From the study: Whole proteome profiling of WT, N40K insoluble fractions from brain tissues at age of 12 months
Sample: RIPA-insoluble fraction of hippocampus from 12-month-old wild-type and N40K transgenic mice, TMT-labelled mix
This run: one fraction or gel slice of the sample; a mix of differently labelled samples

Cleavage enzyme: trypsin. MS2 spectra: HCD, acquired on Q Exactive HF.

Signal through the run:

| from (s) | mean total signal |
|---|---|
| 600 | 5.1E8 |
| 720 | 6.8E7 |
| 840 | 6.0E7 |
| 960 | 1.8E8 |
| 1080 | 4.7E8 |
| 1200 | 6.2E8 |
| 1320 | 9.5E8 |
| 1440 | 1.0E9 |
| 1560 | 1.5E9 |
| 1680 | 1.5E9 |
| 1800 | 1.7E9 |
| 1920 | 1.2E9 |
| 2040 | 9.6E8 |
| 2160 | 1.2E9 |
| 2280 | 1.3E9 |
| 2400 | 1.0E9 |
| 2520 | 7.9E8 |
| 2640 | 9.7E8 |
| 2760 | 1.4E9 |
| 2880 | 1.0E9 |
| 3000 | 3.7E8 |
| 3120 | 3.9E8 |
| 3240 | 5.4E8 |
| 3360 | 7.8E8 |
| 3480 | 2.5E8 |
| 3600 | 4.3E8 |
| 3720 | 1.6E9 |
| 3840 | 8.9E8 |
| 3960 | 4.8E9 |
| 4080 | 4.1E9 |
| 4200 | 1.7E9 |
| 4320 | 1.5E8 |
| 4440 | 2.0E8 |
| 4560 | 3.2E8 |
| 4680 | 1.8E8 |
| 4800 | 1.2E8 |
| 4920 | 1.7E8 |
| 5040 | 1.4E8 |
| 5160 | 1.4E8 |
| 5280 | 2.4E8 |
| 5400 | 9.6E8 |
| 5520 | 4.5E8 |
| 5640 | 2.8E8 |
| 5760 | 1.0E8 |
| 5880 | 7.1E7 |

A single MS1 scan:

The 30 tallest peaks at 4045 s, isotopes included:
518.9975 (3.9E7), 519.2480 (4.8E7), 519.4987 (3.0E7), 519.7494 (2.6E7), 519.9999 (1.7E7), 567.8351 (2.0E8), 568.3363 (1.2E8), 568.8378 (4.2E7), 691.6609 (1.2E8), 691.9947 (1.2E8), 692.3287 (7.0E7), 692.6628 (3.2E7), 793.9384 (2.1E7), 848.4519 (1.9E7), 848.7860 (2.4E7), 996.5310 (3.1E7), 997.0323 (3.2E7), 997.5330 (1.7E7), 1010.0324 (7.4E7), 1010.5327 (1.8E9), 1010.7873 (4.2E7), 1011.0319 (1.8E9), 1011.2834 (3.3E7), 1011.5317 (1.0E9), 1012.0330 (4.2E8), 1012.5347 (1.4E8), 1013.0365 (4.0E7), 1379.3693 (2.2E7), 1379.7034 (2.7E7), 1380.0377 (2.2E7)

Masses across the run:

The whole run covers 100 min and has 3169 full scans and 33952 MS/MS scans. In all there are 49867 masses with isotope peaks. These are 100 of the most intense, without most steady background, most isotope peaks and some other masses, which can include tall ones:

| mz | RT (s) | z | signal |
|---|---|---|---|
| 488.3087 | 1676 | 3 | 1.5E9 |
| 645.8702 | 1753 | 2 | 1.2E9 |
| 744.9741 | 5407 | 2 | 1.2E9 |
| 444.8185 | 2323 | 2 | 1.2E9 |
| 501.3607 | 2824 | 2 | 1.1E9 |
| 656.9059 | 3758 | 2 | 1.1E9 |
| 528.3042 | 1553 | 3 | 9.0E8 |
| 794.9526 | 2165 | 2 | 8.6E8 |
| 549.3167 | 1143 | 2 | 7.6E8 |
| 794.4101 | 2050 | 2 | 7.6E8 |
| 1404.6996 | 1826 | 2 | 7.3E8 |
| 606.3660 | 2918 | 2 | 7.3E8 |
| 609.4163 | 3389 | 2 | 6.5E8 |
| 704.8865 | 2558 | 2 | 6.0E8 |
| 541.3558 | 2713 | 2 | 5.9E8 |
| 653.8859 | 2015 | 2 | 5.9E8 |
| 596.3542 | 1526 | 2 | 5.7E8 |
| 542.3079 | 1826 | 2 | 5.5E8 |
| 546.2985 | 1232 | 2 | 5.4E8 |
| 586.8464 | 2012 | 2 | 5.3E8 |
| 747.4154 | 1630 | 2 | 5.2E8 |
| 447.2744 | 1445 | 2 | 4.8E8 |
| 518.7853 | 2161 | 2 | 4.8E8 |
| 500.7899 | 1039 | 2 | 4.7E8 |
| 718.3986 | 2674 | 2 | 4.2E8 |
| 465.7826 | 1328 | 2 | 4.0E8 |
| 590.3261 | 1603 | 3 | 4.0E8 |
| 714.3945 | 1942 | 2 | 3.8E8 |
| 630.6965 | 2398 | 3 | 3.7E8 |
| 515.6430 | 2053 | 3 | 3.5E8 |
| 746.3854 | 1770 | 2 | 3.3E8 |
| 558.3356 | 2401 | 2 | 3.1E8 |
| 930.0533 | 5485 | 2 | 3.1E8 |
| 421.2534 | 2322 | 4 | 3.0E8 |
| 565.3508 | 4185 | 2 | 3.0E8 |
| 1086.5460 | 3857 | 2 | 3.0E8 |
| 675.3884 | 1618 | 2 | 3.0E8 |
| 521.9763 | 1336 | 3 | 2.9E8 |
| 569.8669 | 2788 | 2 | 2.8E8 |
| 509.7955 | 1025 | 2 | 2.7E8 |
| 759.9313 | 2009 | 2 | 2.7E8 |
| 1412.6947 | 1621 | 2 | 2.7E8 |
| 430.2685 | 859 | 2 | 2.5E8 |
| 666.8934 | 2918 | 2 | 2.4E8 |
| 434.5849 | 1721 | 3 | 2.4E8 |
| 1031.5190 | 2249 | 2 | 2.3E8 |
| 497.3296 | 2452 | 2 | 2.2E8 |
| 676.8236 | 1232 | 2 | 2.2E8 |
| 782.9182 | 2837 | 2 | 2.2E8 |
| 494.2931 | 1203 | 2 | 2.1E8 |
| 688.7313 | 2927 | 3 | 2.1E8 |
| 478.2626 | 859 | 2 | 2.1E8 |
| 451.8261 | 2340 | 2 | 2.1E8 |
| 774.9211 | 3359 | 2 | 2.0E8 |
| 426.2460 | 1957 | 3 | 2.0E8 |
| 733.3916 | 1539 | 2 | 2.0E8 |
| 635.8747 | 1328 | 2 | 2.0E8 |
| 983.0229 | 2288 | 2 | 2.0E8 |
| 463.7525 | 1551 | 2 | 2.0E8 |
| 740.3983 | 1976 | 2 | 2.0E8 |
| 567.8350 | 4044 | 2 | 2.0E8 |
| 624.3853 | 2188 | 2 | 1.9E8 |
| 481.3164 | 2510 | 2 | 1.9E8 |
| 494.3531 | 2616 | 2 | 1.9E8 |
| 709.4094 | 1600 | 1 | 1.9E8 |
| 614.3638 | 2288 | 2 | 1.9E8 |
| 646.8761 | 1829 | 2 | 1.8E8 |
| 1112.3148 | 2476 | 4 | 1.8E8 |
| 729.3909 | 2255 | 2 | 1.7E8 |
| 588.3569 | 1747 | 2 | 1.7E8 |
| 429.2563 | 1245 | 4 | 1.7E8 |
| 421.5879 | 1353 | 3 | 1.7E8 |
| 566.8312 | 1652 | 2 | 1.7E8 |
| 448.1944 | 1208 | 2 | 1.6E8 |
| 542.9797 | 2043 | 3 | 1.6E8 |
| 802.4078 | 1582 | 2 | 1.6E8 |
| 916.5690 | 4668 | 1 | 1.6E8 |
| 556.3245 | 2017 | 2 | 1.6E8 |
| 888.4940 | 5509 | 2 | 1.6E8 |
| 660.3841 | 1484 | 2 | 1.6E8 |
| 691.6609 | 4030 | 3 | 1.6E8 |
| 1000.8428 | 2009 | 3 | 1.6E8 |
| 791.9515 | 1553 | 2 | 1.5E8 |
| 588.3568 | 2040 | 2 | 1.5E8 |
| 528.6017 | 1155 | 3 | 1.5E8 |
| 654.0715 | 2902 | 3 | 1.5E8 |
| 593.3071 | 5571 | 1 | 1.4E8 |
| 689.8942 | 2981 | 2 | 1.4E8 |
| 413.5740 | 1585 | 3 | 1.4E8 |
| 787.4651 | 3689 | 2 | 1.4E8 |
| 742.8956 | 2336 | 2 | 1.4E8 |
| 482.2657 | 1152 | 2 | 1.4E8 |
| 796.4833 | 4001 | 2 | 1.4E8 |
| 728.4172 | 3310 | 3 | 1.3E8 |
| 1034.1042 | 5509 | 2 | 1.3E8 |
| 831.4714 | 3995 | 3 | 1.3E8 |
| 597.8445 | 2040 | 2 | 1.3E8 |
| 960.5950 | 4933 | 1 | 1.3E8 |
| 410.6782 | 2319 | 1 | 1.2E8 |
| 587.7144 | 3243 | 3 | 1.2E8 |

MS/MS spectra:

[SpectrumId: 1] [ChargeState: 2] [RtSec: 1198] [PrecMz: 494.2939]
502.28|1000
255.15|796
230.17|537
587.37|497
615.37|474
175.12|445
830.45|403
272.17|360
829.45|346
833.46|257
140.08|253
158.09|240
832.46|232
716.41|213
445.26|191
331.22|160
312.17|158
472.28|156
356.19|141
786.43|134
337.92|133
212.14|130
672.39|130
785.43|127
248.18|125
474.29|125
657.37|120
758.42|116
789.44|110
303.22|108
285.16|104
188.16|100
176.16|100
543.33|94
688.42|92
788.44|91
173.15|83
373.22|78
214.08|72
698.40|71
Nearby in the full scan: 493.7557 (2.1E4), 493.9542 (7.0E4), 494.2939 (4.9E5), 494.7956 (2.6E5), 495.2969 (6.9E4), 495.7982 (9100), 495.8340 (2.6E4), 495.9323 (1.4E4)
Annotation:
175.12: y1 +R
272.17: y2 +P
373.22: y3 +T
543.33: y5 +GI
657.37: y6 +N
331.22: b1 +[TMT6plex]-T
445.26: b2 +N
502.28: b3 +G
615.37: b4 +I
716.41: b5 +T
158.09: y1-NH3
255.15: y2-NH3
356.19: y3-NH3
698.40: b5-H2O
303.22: a1
474.29: a3
587.37: a4
688.42: a5
285.16: internal NGI
230.17: intact tag
Likeliest peptide: [TMT6plex]-TNGITPR, probability 99%
From: Glycogen phosphorylase, brain form (Pygb, Q8CI94) (or a close relative)

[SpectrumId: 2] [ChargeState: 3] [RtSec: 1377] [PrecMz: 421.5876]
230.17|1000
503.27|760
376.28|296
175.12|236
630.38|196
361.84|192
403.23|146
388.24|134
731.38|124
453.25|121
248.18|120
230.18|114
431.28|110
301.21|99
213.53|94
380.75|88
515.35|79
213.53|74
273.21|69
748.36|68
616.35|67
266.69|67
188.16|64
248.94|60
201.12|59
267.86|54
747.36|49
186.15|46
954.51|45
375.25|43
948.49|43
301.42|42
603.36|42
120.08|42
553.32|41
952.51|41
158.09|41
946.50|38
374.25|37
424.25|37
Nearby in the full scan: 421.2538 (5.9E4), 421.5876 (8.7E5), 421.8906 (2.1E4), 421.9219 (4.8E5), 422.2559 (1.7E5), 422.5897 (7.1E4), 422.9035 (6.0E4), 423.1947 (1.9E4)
Annotation:
376.28: y1 +K[TMT6plex]
266.69: y2^2 +R
380.75: y4^2 +LD
301.21: b1 +[TMT6plex]-A
388.24: b2 +S
503.27: b3 +D
616.35: b4 +L
731.38: b5 +D
515.35: y2-NH3
630.38: y3-NH3
273.21: a1
230.17: intact tag
Likeliest peptide: [TMT6plex]-ASDLDRK[TMT6plex], probability 99%
From: Laminin subunit gamma-1 (Lamc1, P02468)

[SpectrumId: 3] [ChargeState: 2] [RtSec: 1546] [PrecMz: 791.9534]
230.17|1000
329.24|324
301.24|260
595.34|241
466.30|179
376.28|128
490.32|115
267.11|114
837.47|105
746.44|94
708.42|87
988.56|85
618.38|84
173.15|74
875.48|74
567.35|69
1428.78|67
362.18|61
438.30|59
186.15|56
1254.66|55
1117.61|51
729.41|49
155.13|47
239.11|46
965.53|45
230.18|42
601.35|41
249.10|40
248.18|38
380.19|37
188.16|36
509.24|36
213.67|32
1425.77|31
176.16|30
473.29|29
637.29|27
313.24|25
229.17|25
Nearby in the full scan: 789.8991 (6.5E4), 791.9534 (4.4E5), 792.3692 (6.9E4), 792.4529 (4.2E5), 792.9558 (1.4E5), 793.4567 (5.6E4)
Annotation:
376.28: y1 +K[TMT6plex]
490.32: y2 +N
618.38: y3 +Q
746.44: y4 +Q
875.48: y5 +E
988.56: y6 +L
1117.61: y7 +E
1254.66: y8 +H
329.24: b1 +[TMT6plex]-V
466.30: b2 +H
595.34: b3 +E
708.42: b4 +L
837.47: b5 +E
965.53: b6 +Q
473.29: y2-NH3
601.35: y3-NH3
729.41: y4-NH3
301.24: a1
438.30: a2
567.35: a3
239.11: internal HE-CO
249.10: internal HE-H2O
267.11: internal HE
362.18: internal HEL-H2O
380.19: internal HEL
509.24: internal HELE
230.17: intact tag
Likeliest peptide: [TMT6plex]-VHELEQQNK[TMT6plex], probability 99%
From: Neurofilament light polypeptide (Nefl, P08551)

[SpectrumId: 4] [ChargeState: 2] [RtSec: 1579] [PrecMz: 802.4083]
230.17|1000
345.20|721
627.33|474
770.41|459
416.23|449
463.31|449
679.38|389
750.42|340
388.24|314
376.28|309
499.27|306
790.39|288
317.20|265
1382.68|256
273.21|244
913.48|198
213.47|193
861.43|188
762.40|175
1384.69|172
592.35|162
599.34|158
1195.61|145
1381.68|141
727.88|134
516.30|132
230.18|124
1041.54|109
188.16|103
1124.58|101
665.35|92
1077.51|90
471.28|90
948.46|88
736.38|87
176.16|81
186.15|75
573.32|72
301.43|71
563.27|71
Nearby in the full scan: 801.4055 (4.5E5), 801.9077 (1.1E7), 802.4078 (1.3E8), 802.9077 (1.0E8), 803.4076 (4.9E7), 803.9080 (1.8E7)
Annotation:
376.28: y1 +K[TMT6plex]
463.31: y2 +S
592.35: y3 +E
679.38: y4 +S
750.42: y5 +A
913.48: y6 +Y
1041.54: y7 +Q
345.20: b1 +[TMT6plex]-D
416.23: b2 +A
563.27: b3 +M[Oxidation]
1124.58: y8-CH4SO
1195.61: y9-CH4SO
499.27: b3-CH4SO
627.33: b4-CH4SO
790.39: b5-CH4SO
861.43: b6-CH4SO
948.46: b7-CH4SO
1077.51: b8-CH4SO
317.20: a1
388.24: a2
770.41: prec-CH4SO^2
230.17: intact tag
Likeliest peptide: [TMT6plex]-DAM[Oxidation]QYASESK[TMT6plex], probability 99%
From: Clathrin heavy chain 1 (Cltc, Q68FD5)

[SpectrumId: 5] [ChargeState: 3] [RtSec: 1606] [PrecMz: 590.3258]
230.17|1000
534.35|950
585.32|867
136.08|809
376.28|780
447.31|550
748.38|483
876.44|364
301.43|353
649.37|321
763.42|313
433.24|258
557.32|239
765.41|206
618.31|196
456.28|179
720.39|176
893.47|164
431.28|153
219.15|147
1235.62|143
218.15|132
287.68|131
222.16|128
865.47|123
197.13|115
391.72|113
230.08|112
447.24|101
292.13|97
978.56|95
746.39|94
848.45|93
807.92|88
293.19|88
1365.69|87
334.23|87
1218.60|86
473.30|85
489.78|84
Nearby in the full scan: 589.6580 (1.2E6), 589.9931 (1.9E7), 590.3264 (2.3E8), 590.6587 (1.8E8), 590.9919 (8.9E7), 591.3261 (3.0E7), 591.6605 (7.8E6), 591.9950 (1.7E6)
Annotation:
376.28: y1 +K[TMT6plex]
447.31: y2 +A
534.35: y3 +S
649.37: y4 +D
763.42: y5 +N
473.30: b2 +[TMT6plex]-SR
765.41: b4 +EY
893.47: b5 +Q
447.24: b5^2
1235.62: b8 +LND
618.31: b8^2
746.39: y5-NH3
456.28: b2-NH3
585.32: b3-NH3
748.38: b4-NH3
876.44: b5-NH3
1218.60: b8-NH3
865.47: a5
230.08: internal ND
292.13: internal YQ
136.08: immonium Y
230.17: intact tag
Likeliest peptide: [TMT6plex]-SREYQLNDSAK[TMT6plex], probability 99%
From: Guanine nucleotide-binding protein G(o) subunit alpha (Gnao1, P18872)

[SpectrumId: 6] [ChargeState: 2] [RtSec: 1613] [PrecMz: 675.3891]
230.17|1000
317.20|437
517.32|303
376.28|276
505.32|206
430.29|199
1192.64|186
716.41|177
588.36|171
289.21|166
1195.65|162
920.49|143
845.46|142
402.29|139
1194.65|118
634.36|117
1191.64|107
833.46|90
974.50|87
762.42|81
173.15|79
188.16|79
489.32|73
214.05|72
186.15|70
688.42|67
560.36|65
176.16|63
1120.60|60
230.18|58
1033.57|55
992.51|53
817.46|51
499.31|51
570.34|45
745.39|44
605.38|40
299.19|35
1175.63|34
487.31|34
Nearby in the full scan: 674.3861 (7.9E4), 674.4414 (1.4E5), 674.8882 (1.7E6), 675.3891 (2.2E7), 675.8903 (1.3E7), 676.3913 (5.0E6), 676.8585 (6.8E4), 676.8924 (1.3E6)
Annotation:
376.28: y1 +K[TMT6plex]
505.32: y2 +E
634.36: y3 +E
762.42: y4 +Q
833.46: y5 +A
920.49: y6 +S
1033.57: y7 +L
317.20: b1 +[TMT6plex]-S
430.29: b2 +L
517.32: b3 +S
588.36: b4 +A
716.41: b5 +Q
845.46: b6 +E
974.50: b7 +E
487.31: y2-H2O
745.39: y4-NH3
499.31: b3-H2O
570.34: b4-H2O
289.21: a1
402.29: a2
489.32: a3
560.36: a4
688.42: a5
817.46: a6
230.17: intact tag
Likeliest peptide: [TMT6plex]-SLSAQEEK[TMT6plex], probability 99%
From: Spectrin alpha chain, non-erythrocytic 1 (Sptan1, P16546)

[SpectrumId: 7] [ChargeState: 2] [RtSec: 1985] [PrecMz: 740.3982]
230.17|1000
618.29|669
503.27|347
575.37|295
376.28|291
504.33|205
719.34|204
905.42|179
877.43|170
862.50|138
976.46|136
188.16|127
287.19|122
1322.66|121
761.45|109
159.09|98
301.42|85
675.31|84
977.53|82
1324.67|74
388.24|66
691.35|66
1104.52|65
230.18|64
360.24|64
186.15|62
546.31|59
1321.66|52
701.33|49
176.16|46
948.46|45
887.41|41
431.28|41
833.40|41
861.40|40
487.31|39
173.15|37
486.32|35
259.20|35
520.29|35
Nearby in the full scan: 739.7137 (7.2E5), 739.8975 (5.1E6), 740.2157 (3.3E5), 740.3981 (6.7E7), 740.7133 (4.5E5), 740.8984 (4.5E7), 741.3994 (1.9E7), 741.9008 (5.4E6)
Annotation:
376.28: y1 +K[TMT6plex]
504.33: y2 +Q
575.37: y3 +A
761.45: y4 +W
862.50: y5 +T
977.53: y6 +D
287.19: b1 +[TMT6plex]-G
388.24: b2 +T
503.27: b3 +D
618.29: b4 +D
719.34: b5 +T
905.42: b6 +W
976.46: b7 +A
1104.52: b8 +Q
486.32: y2-H2O
487.31: y2-NH3
701.33: b5-H2O
887.41: b6-H2O
259.20: a1
360.24: a2
691.35: a5
877.43: a6
948.46: a7
159.09: immonium W
230.17: intact tag
Likeliest peptide: [TMT6plex]-GTDDTWAQK[TMT6plex], probability 99%
From: Unconventional myosin-Va (Myo5a, Q99104)

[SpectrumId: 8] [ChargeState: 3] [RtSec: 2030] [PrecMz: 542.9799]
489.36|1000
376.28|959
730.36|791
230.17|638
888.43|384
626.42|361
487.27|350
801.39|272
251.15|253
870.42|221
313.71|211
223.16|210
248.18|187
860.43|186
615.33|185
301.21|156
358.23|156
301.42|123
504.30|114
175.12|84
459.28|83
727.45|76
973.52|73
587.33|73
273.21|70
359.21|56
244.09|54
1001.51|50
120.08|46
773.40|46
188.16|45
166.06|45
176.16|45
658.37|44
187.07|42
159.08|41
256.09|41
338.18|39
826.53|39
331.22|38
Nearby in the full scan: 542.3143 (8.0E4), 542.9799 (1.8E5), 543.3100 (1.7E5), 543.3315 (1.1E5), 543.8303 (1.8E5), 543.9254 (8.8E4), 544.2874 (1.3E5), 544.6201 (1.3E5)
Annotation:
376.28: y1 +K[TMT6plex]
489.36: y2 +L
626.42: y3 +H
313.71: y3^2
826.53: y5 +SI
301.21: b1 +[TMT6plex]-A
358.23: b2 +G
487.27: b3 +E
615.33: b4 +Q
730.36: b5 +D
801.39: b6 +A
888.43: b7 +S
1001.51: b8 +I
870.42: b7-H2O
273.21: a1
459.28: a3
587.33: a4
773.40: a6
860.43: a7
973.52: a8
159.08: internal AS
187.07: internal GE
223.16: internal IH-CO
244.09: internal QD
251.15: internal IH
338.18: internal SIH
230.17: intact tag
Likeliest peptide: [TMT6plex]-AGEQDASIHLK[TMT6plex], probability 99%
From: Neural cell adhesion molecule 1 (Ncam1, P13595)

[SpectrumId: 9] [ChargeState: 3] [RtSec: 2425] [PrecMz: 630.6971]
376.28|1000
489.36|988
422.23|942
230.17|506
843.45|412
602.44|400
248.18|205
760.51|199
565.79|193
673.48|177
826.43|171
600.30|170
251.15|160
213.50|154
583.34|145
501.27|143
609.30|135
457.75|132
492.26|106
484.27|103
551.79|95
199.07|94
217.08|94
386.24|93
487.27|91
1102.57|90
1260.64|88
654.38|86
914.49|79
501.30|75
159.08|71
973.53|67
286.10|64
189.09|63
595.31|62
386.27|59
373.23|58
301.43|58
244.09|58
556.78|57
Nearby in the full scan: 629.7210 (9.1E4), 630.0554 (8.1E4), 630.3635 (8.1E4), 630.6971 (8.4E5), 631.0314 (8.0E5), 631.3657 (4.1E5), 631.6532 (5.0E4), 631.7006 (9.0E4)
Annotation:
376.28: y1 +K[TMT6plex]
489.36: y2 +L
602.44: y3 +L
673.48: y4 +A
760.51: y5 +S
386.27: b1 +[TMT6plex]-R
501.30: b2 +D
251.15: b2^2
843.45: b6
422.23: b6^2
914.49: b7 +A
457.75: b7^2
501.27: b8^2 +S
565.79: b9^2 +E
609.30: b10^2 +S
484.27: b2-NH3
583.34: b3-NH3
654.38: b4-NH3
826.43: b6-NH3
492.26: b8-H2O^2
556.78: b9-H2O^2
600.30: b10-H2O^2
159.08: internal AS
189.09: internal SE-CO
199.07: internal SE-H2O
217.08: internal SE
244.09: internal AGD
230.17: intact tag
Likeliest peptide: [TMT6plex]-RDVAGDASESALLK[TMT6plex], probability 99%
From: Sodium/potassium-transporting ATPase subunit alpha-3 (Atp1a3, Q6PIC6)

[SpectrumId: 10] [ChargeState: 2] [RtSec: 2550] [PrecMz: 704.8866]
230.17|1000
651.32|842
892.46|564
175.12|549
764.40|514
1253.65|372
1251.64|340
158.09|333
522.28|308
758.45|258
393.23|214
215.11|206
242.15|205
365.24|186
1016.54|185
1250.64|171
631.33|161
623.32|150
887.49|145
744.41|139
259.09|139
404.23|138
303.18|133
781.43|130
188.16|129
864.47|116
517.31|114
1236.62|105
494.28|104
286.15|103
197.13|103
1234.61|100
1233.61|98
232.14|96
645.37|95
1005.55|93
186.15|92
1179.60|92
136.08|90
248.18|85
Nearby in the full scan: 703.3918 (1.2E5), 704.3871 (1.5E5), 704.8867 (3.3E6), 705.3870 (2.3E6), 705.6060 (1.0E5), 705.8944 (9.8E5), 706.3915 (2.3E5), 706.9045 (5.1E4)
Annotation:
175.12: y1 +R
232.14: y2 +G
303.18: y3 +A
404.23: y4 +T
517.31: y5 +I
645.37: y6 +Q
758.45: y7 +L
887.49: y8 +E
1016.54: y9 +E
393.23: b1 +[TMT6plex]-Y
522.28: b2 +E
651.32: b3 +E
764.40: b4 +L
892.46: b5 +Q
1005.55: b6 +I
158.09: y1-NH3
215.11: y2-NH3
286.15: y3-NH3
365.24: a1
494.28: a2
623.32: a3
864.47: a5
242.15: internal LQ
259.09: internal EE
136.08: immonium Y
230.17: intact tag
Likeliest peptide: [TMT6plex]-YEELQITAGR, probability 99%
From: Keratin, type II cytoskeletal 1 (KRT1, P04264, Homo sapiens) (or a close relative), a common contaminant

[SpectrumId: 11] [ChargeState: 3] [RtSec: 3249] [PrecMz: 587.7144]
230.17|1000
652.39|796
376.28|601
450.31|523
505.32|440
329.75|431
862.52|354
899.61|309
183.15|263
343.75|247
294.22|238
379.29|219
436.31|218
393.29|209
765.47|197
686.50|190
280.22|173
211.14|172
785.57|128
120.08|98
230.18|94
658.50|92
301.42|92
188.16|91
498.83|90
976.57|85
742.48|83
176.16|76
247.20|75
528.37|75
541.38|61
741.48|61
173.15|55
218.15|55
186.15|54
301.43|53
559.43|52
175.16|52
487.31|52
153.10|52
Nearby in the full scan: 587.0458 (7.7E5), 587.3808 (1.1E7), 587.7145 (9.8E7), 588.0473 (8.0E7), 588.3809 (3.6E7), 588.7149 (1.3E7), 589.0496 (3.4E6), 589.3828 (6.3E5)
Annotation:
376.28: y1 +K[TMT6plex]
505.32: y2 +E
652.39: y3 +F
765.47: y4 +L
862.52: y5 +P
976.57: y6 +N
294.22: b1^2 +[TMT6plex]-K[TMT6plex]
686.50: b2 +V
343.75: b2^2
785.57: b3 +V
393.29: b3^2
899.61: b4 +N
450.31: b4^2
498.83: b5^2 +P
487.31: y2-H2O
559.43: a1
658.50: a2
183.15: internal PL-CO
211.14: internal PL
120.08: immonium F
230.17: intact tag
Likeliest peptide: [TMT6plex]-K[TMT6plex]VVNPLFEK[TMT6plex], probability 99%
From: Large ribosomal subunit protein eL8 (Rpl7a, P12970)

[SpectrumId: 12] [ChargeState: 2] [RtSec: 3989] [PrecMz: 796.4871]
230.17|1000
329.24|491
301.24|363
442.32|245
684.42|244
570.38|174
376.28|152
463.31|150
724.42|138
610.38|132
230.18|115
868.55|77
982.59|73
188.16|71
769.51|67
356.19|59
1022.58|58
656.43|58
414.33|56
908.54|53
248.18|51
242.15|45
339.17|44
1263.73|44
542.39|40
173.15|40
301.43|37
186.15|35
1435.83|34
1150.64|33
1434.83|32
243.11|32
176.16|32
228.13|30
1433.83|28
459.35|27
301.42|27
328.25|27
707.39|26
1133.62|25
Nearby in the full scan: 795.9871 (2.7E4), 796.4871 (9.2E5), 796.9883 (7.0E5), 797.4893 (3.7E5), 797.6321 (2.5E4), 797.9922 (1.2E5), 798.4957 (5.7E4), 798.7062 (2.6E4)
Annotation:
376.28: y1 +K[TMT6plex]
463.31: y2 +S
610.38: y3 +F
724.42: y4 +N
908.54: y6 +LA
1022.58: y7 +N
1150.64: y8 +Q
1263.73: y9 +I
329.24: b1 +[TMT6plex]-V
442.32: b2 +I
570.38: b3 +Q
684.42: b4 +N
868.55: b6 +LA
982.59: b7 +N
707.39: y4-NH3
1133.62: y8-NH3
301.24: a1
414.33: a2
542.39: a3
656.43: a4
228.13: internal NL
242.15: internal IQ
243.11: internal QN
356.19: internal IQN
230.17: intact tag
Likeliest peptide: [TMT6plex]-VIQNLANFSK[TMT6plex], probability 99%
From: Ras/Rap GTPase-activating protein SynGAP (Syngap1, F6SEU4)

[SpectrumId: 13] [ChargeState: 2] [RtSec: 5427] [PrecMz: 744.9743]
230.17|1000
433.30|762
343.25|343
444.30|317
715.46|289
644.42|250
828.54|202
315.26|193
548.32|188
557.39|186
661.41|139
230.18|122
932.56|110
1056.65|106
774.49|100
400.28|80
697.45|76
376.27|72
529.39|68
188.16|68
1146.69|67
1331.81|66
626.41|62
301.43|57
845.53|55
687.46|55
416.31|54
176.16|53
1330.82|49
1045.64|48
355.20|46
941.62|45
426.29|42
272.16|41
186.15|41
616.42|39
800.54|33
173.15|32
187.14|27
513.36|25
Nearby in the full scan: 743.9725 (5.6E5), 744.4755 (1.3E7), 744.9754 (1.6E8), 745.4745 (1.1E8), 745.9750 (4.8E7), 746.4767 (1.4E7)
Annotation:
376.27: y1 +K[TMT6plex]
433.30: y2 +G
548.32: y3 +D
661.41: y4 +L
774.49: y5 +L
845.53: y6 +A
932.56: y7 +S
1045.64: y8 +L
1146.69: y9 +T
343.25: b1 +[TMT6plex]-L
444.30: b2 +T
557.39: b3 +L
644.42: b4 +S
715.46: b5 +A
828.54: b6 +L
941.62: b7 +L
1056.65: b8 +D
426.29: b2-H2O
626.41: b4-H2O
697.45: b5-H2O
315.26: a1
416.31: a2
529.39: a3
616.42: a4
687.46: a5
800.54: a6
272.16: internal LSA
230.17: intact tag
Likeliest peptide: [TMT6plex]-LTLSALLDGK[TMT6plex], probability 50% / [TMT6plex]-LTLSALIDGK[TMT6plex], probability 50%
From: Non-selective voltage-gated ion channel VDAC1 (Vdac1, Q60932) (or a close relative)

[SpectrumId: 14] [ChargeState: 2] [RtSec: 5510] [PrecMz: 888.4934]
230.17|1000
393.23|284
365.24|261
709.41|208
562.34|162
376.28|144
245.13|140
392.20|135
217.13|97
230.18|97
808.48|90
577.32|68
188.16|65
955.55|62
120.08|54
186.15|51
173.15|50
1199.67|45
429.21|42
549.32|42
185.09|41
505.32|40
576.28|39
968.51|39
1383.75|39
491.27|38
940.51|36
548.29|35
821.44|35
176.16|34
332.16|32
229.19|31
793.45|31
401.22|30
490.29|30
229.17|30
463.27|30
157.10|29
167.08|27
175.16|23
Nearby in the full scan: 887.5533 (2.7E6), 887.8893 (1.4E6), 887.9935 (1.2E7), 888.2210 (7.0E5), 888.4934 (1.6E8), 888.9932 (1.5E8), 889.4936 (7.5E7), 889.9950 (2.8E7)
Annotation:
376.28: y1 +K[TMT6plex]
505.32: y2 +E
562.34: y3 +G
709.41: y4 +F
808.48: y5 +V
955.55: y6 +F
1199.67: y8 +PF
1383.75: y10 +PS
393.23: b1 +[TMT6plex]-Y
490.29: b2 +P
577.32: b3 +S
821.44: b5 +PF
968.51: b6 +F
365.24: a1
549.32: a3
793.45: a5
940.51: a6
157.10: internal PS-CO
167.08: internal PS-H2O
185.09: internal PS
217.13: internal PF-CO
245.13: internal PF
332.16: internal SPF
392.20: internal PFF
429.21: internal PSPF
491.27: internal PFFV
576.28: internal PSPFF
120.08: immonium F
230.17: intact tag
Likeliest peptide: [TMT6plex]-YPSPFFVFGEK[TMT6plex], probability 99%
From: ATP-dependent RNA helicase A (Dhx9, O70133)

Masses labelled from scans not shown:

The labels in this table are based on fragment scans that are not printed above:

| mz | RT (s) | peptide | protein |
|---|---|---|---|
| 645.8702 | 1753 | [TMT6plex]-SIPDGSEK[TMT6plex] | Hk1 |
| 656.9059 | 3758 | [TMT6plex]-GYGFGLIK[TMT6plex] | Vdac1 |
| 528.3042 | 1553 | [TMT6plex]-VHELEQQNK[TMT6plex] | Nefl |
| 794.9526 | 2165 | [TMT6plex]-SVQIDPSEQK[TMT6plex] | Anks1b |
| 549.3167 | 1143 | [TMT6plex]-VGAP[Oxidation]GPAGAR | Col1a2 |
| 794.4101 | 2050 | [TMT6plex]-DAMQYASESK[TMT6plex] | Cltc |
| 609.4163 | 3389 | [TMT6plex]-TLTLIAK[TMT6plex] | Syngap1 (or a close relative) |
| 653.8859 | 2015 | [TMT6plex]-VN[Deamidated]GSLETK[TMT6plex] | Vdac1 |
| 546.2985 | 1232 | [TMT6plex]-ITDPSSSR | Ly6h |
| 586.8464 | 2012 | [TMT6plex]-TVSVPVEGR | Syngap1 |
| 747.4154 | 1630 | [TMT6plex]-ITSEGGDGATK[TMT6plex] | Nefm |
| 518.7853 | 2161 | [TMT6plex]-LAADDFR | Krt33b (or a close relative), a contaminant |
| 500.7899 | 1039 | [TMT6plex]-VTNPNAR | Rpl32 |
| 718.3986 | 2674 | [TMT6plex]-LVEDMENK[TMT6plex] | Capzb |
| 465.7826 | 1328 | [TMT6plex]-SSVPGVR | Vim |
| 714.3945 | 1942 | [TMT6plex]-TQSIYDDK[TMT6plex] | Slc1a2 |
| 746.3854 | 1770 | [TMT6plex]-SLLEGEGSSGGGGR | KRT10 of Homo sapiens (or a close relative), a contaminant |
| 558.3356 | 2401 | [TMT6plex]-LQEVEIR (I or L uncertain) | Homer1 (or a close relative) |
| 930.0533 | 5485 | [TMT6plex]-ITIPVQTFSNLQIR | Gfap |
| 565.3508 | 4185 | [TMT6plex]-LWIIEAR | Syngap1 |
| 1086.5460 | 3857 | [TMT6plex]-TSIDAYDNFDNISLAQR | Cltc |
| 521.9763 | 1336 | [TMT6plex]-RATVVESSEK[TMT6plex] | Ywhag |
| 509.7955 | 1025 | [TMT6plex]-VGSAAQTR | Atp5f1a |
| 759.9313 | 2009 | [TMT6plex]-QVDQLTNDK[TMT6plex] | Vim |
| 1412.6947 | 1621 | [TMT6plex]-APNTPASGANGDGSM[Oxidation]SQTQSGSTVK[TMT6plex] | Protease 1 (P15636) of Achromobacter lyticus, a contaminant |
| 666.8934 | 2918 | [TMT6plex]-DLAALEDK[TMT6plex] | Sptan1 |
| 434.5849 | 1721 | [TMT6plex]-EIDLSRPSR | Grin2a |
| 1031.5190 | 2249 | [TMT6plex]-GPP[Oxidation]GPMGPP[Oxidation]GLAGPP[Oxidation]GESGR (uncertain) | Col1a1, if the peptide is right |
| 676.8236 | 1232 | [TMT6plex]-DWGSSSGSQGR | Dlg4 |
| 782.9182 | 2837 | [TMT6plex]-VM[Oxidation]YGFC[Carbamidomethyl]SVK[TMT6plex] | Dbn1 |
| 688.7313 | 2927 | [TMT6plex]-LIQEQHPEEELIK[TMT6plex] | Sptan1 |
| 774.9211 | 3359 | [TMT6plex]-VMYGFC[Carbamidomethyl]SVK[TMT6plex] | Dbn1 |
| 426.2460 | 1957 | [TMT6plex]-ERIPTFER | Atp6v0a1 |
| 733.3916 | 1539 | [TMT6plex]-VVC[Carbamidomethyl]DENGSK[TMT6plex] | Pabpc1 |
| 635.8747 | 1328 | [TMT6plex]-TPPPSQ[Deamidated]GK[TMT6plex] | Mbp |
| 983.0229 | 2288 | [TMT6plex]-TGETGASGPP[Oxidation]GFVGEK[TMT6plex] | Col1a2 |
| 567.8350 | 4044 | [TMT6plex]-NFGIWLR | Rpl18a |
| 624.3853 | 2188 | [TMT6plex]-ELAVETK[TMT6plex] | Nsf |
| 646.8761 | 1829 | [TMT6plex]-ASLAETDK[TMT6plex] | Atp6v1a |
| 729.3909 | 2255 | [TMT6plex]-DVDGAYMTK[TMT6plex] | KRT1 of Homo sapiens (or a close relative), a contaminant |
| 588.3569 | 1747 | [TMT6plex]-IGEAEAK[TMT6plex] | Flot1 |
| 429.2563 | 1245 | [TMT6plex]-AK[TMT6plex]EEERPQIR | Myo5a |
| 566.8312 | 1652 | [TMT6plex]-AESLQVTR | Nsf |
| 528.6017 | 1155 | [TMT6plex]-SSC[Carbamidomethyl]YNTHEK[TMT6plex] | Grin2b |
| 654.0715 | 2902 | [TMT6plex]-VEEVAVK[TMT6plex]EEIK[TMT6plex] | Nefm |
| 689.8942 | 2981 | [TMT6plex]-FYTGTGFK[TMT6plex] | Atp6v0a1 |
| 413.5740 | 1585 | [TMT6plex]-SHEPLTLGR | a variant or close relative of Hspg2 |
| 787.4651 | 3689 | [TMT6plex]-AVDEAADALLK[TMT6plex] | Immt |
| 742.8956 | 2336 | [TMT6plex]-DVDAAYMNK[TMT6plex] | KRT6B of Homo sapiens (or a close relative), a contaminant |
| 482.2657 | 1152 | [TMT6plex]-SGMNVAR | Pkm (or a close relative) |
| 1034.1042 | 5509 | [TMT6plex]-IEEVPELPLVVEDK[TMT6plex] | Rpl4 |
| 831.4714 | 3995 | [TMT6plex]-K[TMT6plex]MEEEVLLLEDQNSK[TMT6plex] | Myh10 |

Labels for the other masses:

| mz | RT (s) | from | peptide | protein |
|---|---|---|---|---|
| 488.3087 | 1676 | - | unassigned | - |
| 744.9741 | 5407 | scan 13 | [TMT6plex]-LTLSALLDGK[TMT6plex] (I or L uncertain) | Vdac1 (or a close relative) |
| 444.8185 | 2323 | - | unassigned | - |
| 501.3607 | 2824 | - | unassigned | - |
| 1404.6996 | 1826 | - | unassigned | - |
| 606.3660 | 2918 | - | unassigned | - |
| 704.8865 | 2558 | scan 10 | [TMT6plex]-YEELQITAGR | KRT1 of Homo sapiens (or a close relative), a contaminant |
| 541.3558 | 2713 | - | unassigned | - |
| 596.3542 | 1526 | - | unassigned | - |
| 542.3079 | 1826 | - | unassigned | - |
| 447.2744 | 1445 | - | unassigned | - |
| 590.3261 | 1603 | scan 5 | [TMT6plex]-SREYQLNDSAK[TMT6plex] | Gnao1 |
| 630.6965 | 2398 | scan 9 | [TMT6plex]-RDVAGDASESALLK[TMT6plex] | Atp1a3 |
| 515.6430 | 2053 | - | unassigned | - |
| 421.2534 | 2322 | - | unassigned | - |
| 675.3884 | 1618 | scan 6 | [TMT6plex]-SLSAQEEK[TMT6plex] | Sptan1 |
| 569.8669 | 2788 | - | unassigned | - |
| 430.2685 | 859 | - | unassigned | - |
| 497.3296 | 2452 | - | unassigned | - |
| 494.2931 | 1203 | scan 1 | [TMT6plex]-TNGITPR | Pygb (or a close relative) |
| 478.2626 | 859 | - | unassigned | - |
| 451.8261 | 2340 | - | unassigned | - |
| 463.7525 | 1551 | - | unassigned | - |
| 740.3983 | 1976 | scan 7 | [TMT6plex]-GTDDTWAQK[TMT6plex] | Myo5a |
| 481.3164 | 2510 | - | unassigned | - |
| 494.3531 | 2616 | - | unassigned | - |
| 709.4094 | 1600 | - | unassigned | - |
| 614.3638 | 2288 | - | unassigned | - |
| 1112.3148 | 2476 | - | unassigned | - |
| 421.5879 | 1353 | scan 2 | [TMT6plex]-ASDLDRK[TMT6plex] | Lamc1 |
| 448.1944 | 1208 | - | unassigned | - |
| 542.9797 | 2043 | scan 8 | [TMT6plex]-AGEQDASIHLK[TMT6plex] | Ncam1 |
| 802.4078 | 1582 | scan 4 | [TMT6plex]-DAM[Oxidation]QYASESK[TMT6plex] | Cltc |
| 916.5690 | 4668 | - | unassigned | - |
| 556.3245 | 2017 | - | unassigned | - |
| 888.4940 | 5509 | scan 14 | [TMT6plex]-YPSPFFVFGEK[TMT6plex] | Dhx9 |
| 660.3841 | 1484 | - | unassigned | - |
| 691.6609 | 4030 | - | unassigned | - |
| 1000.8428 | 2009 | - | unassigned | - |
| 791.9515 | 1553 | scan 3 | [TMT6plex]-VHELEQQNK[TMT6plex] | Nefl |
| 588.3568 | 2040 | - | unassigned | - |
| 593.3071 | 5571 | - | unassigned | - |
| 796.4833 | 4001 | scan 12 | [TMT6plex]-VIQNLANFSK[TMT6plex] | Syngap1 |
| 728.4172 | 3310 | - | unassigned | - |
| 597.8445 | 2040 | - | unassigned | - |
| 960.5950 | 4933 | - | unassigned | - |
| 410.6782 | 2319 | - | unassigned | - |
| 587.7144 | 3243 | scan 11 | [TMT6plex]-K[TMT6plex]VVNPLFEK[TMT6plex] | Rpl7a |

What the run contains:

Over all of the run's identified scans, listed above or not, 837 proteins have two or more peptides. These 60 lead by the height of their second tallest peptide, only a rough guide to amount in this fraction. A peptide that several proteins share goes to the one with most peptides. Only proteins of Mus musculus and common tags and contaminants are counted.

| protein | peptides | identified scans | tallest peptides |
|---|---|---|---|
| Non-selective voltage-gated ion channel VDAC1 (Vdac1, Q60932) | 15 | 156 | 1.2E9 1.1E9 5.9E8 |
| Ras/Rap GTPase-activating protein SynGAP (Syngap1, F6SEU4) | 19 | 74 | 6.5E8 5.3E8 3.0E8 |
| Clathrin heavy chain 1 (Cltc, Q68FD5) | 27 | 81 | 7.6E8 3.0E8 6.0E7 |
| Vimentin (Vim, P20152) | 5 | 14 | 4.0E8 2.7E8 1.2E8 |
| Spectrin alpha chain, non-erythrocytic 1 (Sptan1, P16546) | 16 | 53 | 3.0E8 2.4E8 2.1E8 |
| Collagen alpha-2(I) chain (Col1a2, Q01149) | 4 | 9 | 7.6E8 2.0E8 4.4E6 |
| Unconventional myosin-Va (Myo5a, Q99104) | 17 | 30 | 2.0E8 1.7E8 5.7E7 |
| Keratin, type II cytoskeletal 1 (KRT1, P04264, Homo sapiens), a common contaminant | 7 | 29 | 6.0E8 1.7E8 2.4E6 |
| Vesicle-fusing ATPase (Nsf, P46460) | 4 | 6 | 1.9E8 1.7E8 1.4E7 |
| Neurofilament medium polypeptide (Nefm, P08553) | 8 | 15 | 5.2E8 1.5E8 2.8E7 |
| V-type proton ATPase 116 kDa subunit a 1 (Atp6v0a1, Q9Z1G4) | 5 | 9 | 2.0E8 1.4E8 1.3E6 |
| Myosin-10 (Myh10, Q61879) | 11 | 39 | 2.4E8 1.3E8 8.1E7 |
| Actin, cytoplasmic 2 (Actg1, P63260) | 26 | 184 | 1.9E9 1.0E8 5.5E7 |
| Glutamate receptor ionotropic, NMDA 2A (Grin2a, P35436) | 5 | 15 | 2.4E8 1.0E8 9.8E7 |
| Large ribosomal subunit protein eL32 (Rpl32, P62911) | 2 | 25 | 4.7E8 8.9E7 |
| Glial fibrillary acidic protein (Gfap, P03995) | 11 | 32 | 3.1E8 8.4E7 4.5E7 |
| ATP-dependent RNA helicase A (Dhx9, O70133) | 7 | 19 | 1.6E8 8.4E7 7.7E7 |
| Large ribosomal subunit protein uL4 (Rpl4, Q9D8E6) | 8 | 18 | 1.3E8 8.0E7 1.5E7 |
| Disks large-associated protein 1 (Dlgap1, Q9D415) | 6 | 20 | 8.3E7 7.4E7 1.7E7 |
| Flotillin-1 (Flot1, O08917) | 3 | 11 | 1.7E8 7.1E7 2.2E6 |
| IQ motif and SEC7 domain-containing protein 2 (Iqsec2, Q5DU25) | 12 | 30 | 9.9E7 6.1E7 3.1E7 |
| SH3 and multiple ankyrin repeat domains protein 2 (Shank2, Q80Z38) | 7 | 11 | 9.2E7 6.1E7 4.6E7 |
| Glycogen phosphorylase, brain form (Pygb, Q8CI94) | 7 | 16 | 2.1E8 5.7E7 4.2E7 |
| Keratin, type I cytoskeletal 10 (KRT10, P13645, Homo sapiens), a common contaminant | 4 | 13 | 3.3E8 5.7E7 8.2E6 |
| Glutamate receptor ionotropic, NMDA 2B (Grin2b, Q01097) | 5 | 9 | 1.5E8 5.7E7 1.0E6 |
| Protease 1 (P15636, Achromobacter lyticus), a common contaminant | 11 | 35 | 2.7E8 5.6E7 1.7E7 |
| Disks large homolog 2 (Dlg2, Q91XM9) | 7 | 18 | 1.1E8 5.3E7 1.3E7 |
| Glutamate receptor ionotropic, NMDA 1 (Grin1, P35438) | 8 | 17 | 1.1E8 5.0E7 1.1E7 |
| Neurofilament heavy polypeptide (Nefh, P19246) | 9 | 21 | 2.3E8 4.8E7 4.5E7 |
| Spectrin beta chain, non-erythrocytic 1 (Sptbn1, Q62261) | 13 | 41 | 8.2E7 4.5E7 3.1E7 |
| Neurexin-3 (Nrxn3, Q6P9K9) | 5 | 7 | 5.0E7 4.5E7 2.8E6 |
| Microtubule-associated protein 2 (Map2, P20357) | 5 | 10 | 5.0E7 4.3E7 3.5E7 |
| Collagen alpha-1(I) chain (Col1a1, P11087) | 7 | 15 | 2.3E8 3.9E7 1.2E7 |
| Connector enhancer of kinase suppressor of ras 2 (Cnksr2, Q80YA9) | 6 | 14 | 6.2E7 3.9E7 1.0E7 |
| V-type proton ATPase catalytic subunit A (Atp6v1a, P50516) | 4 | 9 | 1.8E8 3.9E7 3.3E5 |
| Laminin subunit gamma-1 (Lamc1, P02468) | 10 | 27 | 1.7E8 3.7E7 2.1E7 |
| Keratin, type II cytoskeletal 2 epidermal (KRT2, P35908, Homo sapiens), a common contaminant | 4 | 6 | 7.9E7 3.7E7 3.7E6 |
| Band 4.1-like protein 3 (Epb41l3, Q9WV92) | 3 | 7 | 5.9E7 3.6E7 1.6E6 |
| Synaptojanin-1 (Synj1, Q8CHC4) | 5 | 9 | 3.4E7 3.0E7 6.9E6 |
| Dynamin-1 (Dnm1, P39053) | 9 | 58 | 1.2E8 2.9E7 4.3E6 |
| Hexokinase-1 (Hk1, P17710) | 17 | 30 | 1.2E9 2.9E7 2.0E7 |
| Laminin subunit alpha-2 (Lama2, Q60675) | 3 | 8 | 3.2E7 2.9E7 8.1E6 |
| Heat shock protein HSP 90-alpha (Hsp90aa1, P07901) (or a close relative) | 2 | 7 | 1.0E8 2.9E7 |
| Tubulin beta-4A chain (Tubb4a, Q9D6F9) | 9 | 45 | 4.6E7 2.6E7 2.3E7 |
| Heterogeneous nuclear ribonucleoprotein M (Hnrnpm, Q9D0E1) | 6 | 15 | 3.2E7 2.5E7 1.8E7 |
| Solute carrier family 25 member 3 (Slc25a3, Q8VEM8) | 3 | 9 | 1.2E8 2.5E7 3.6E5 |
| 14-3-3 protein epsilon (Ywhae, P62259) | 3 | 44 | 3.0E7 2.4E7 8.1E6 |
| ATP-dependent RNA helicase DDX1 (Ddx1, Q91VR5) | 3 | 7 | 2.5E7 2.4E7 1.5E7 |
| Large ribosomal subunit protein eL20 (Rpl18a, P62717) | 4 | 12 | 2.0E8 2.3E7 1.5E6 |
| Laminin subunit alpha-1 (Lama1, P19137) | 6 | 10 | 4.0E7 2.3E7 2.1E7 |
| Myosin-14 (Myh14, Q6URW6) | 6 | 13 | 3.9E7 2.2E7 2.2E7 |
| Ankyrin repeat and sterile alpha motif domain-containing protein 1B (Anks1b, Q8BIZ1) | 6 | 15 | 8.6E8 2.1E7 6.9E6 |
| Cytoplasmic dynein 1 heavy chain 1 (Dync1h1, Q9JHU4) | 14 | 28 | 2.2E7 2.0E7 1.9E7 |
| U2 small nuclear ribonucleoprotein B'' (Snrpb2, Q9CQI7) | 3 | 6 | 2.2E7 2.0E7 4.1E5 |
| Plectin (Plec, Q9QXS1) | 17 | 30 | 4.4E7 1.9E7 1.7E7 |
| Homer protein homolog 1 (Homer1, Q9Z2Y3) | 6 | 11 | 3.1E8 1.9E7 4.1E6 |
| Cytochrome b-c1 complex subunit 7 (Uqcrb, Q9D855) | 4 | 9 | 2.5E7 1.9E7 7.4E6 |
| Carbonic anhydrase 2 (Ca2, P00920) | 3 | 6 | 6.4E7 1.9E7 2.2E5 |
| Heat shock cognate 71 kDa protein (Hspa8, P63017) | 2 | 40 | 9.0E7 1.8E7 |
| SH3 and multiple ankyrin repeat domains protein 3 (Shank3, Q4ACU6) | 5 | 8 | 4.6E7 1.8E7 1.4E7 |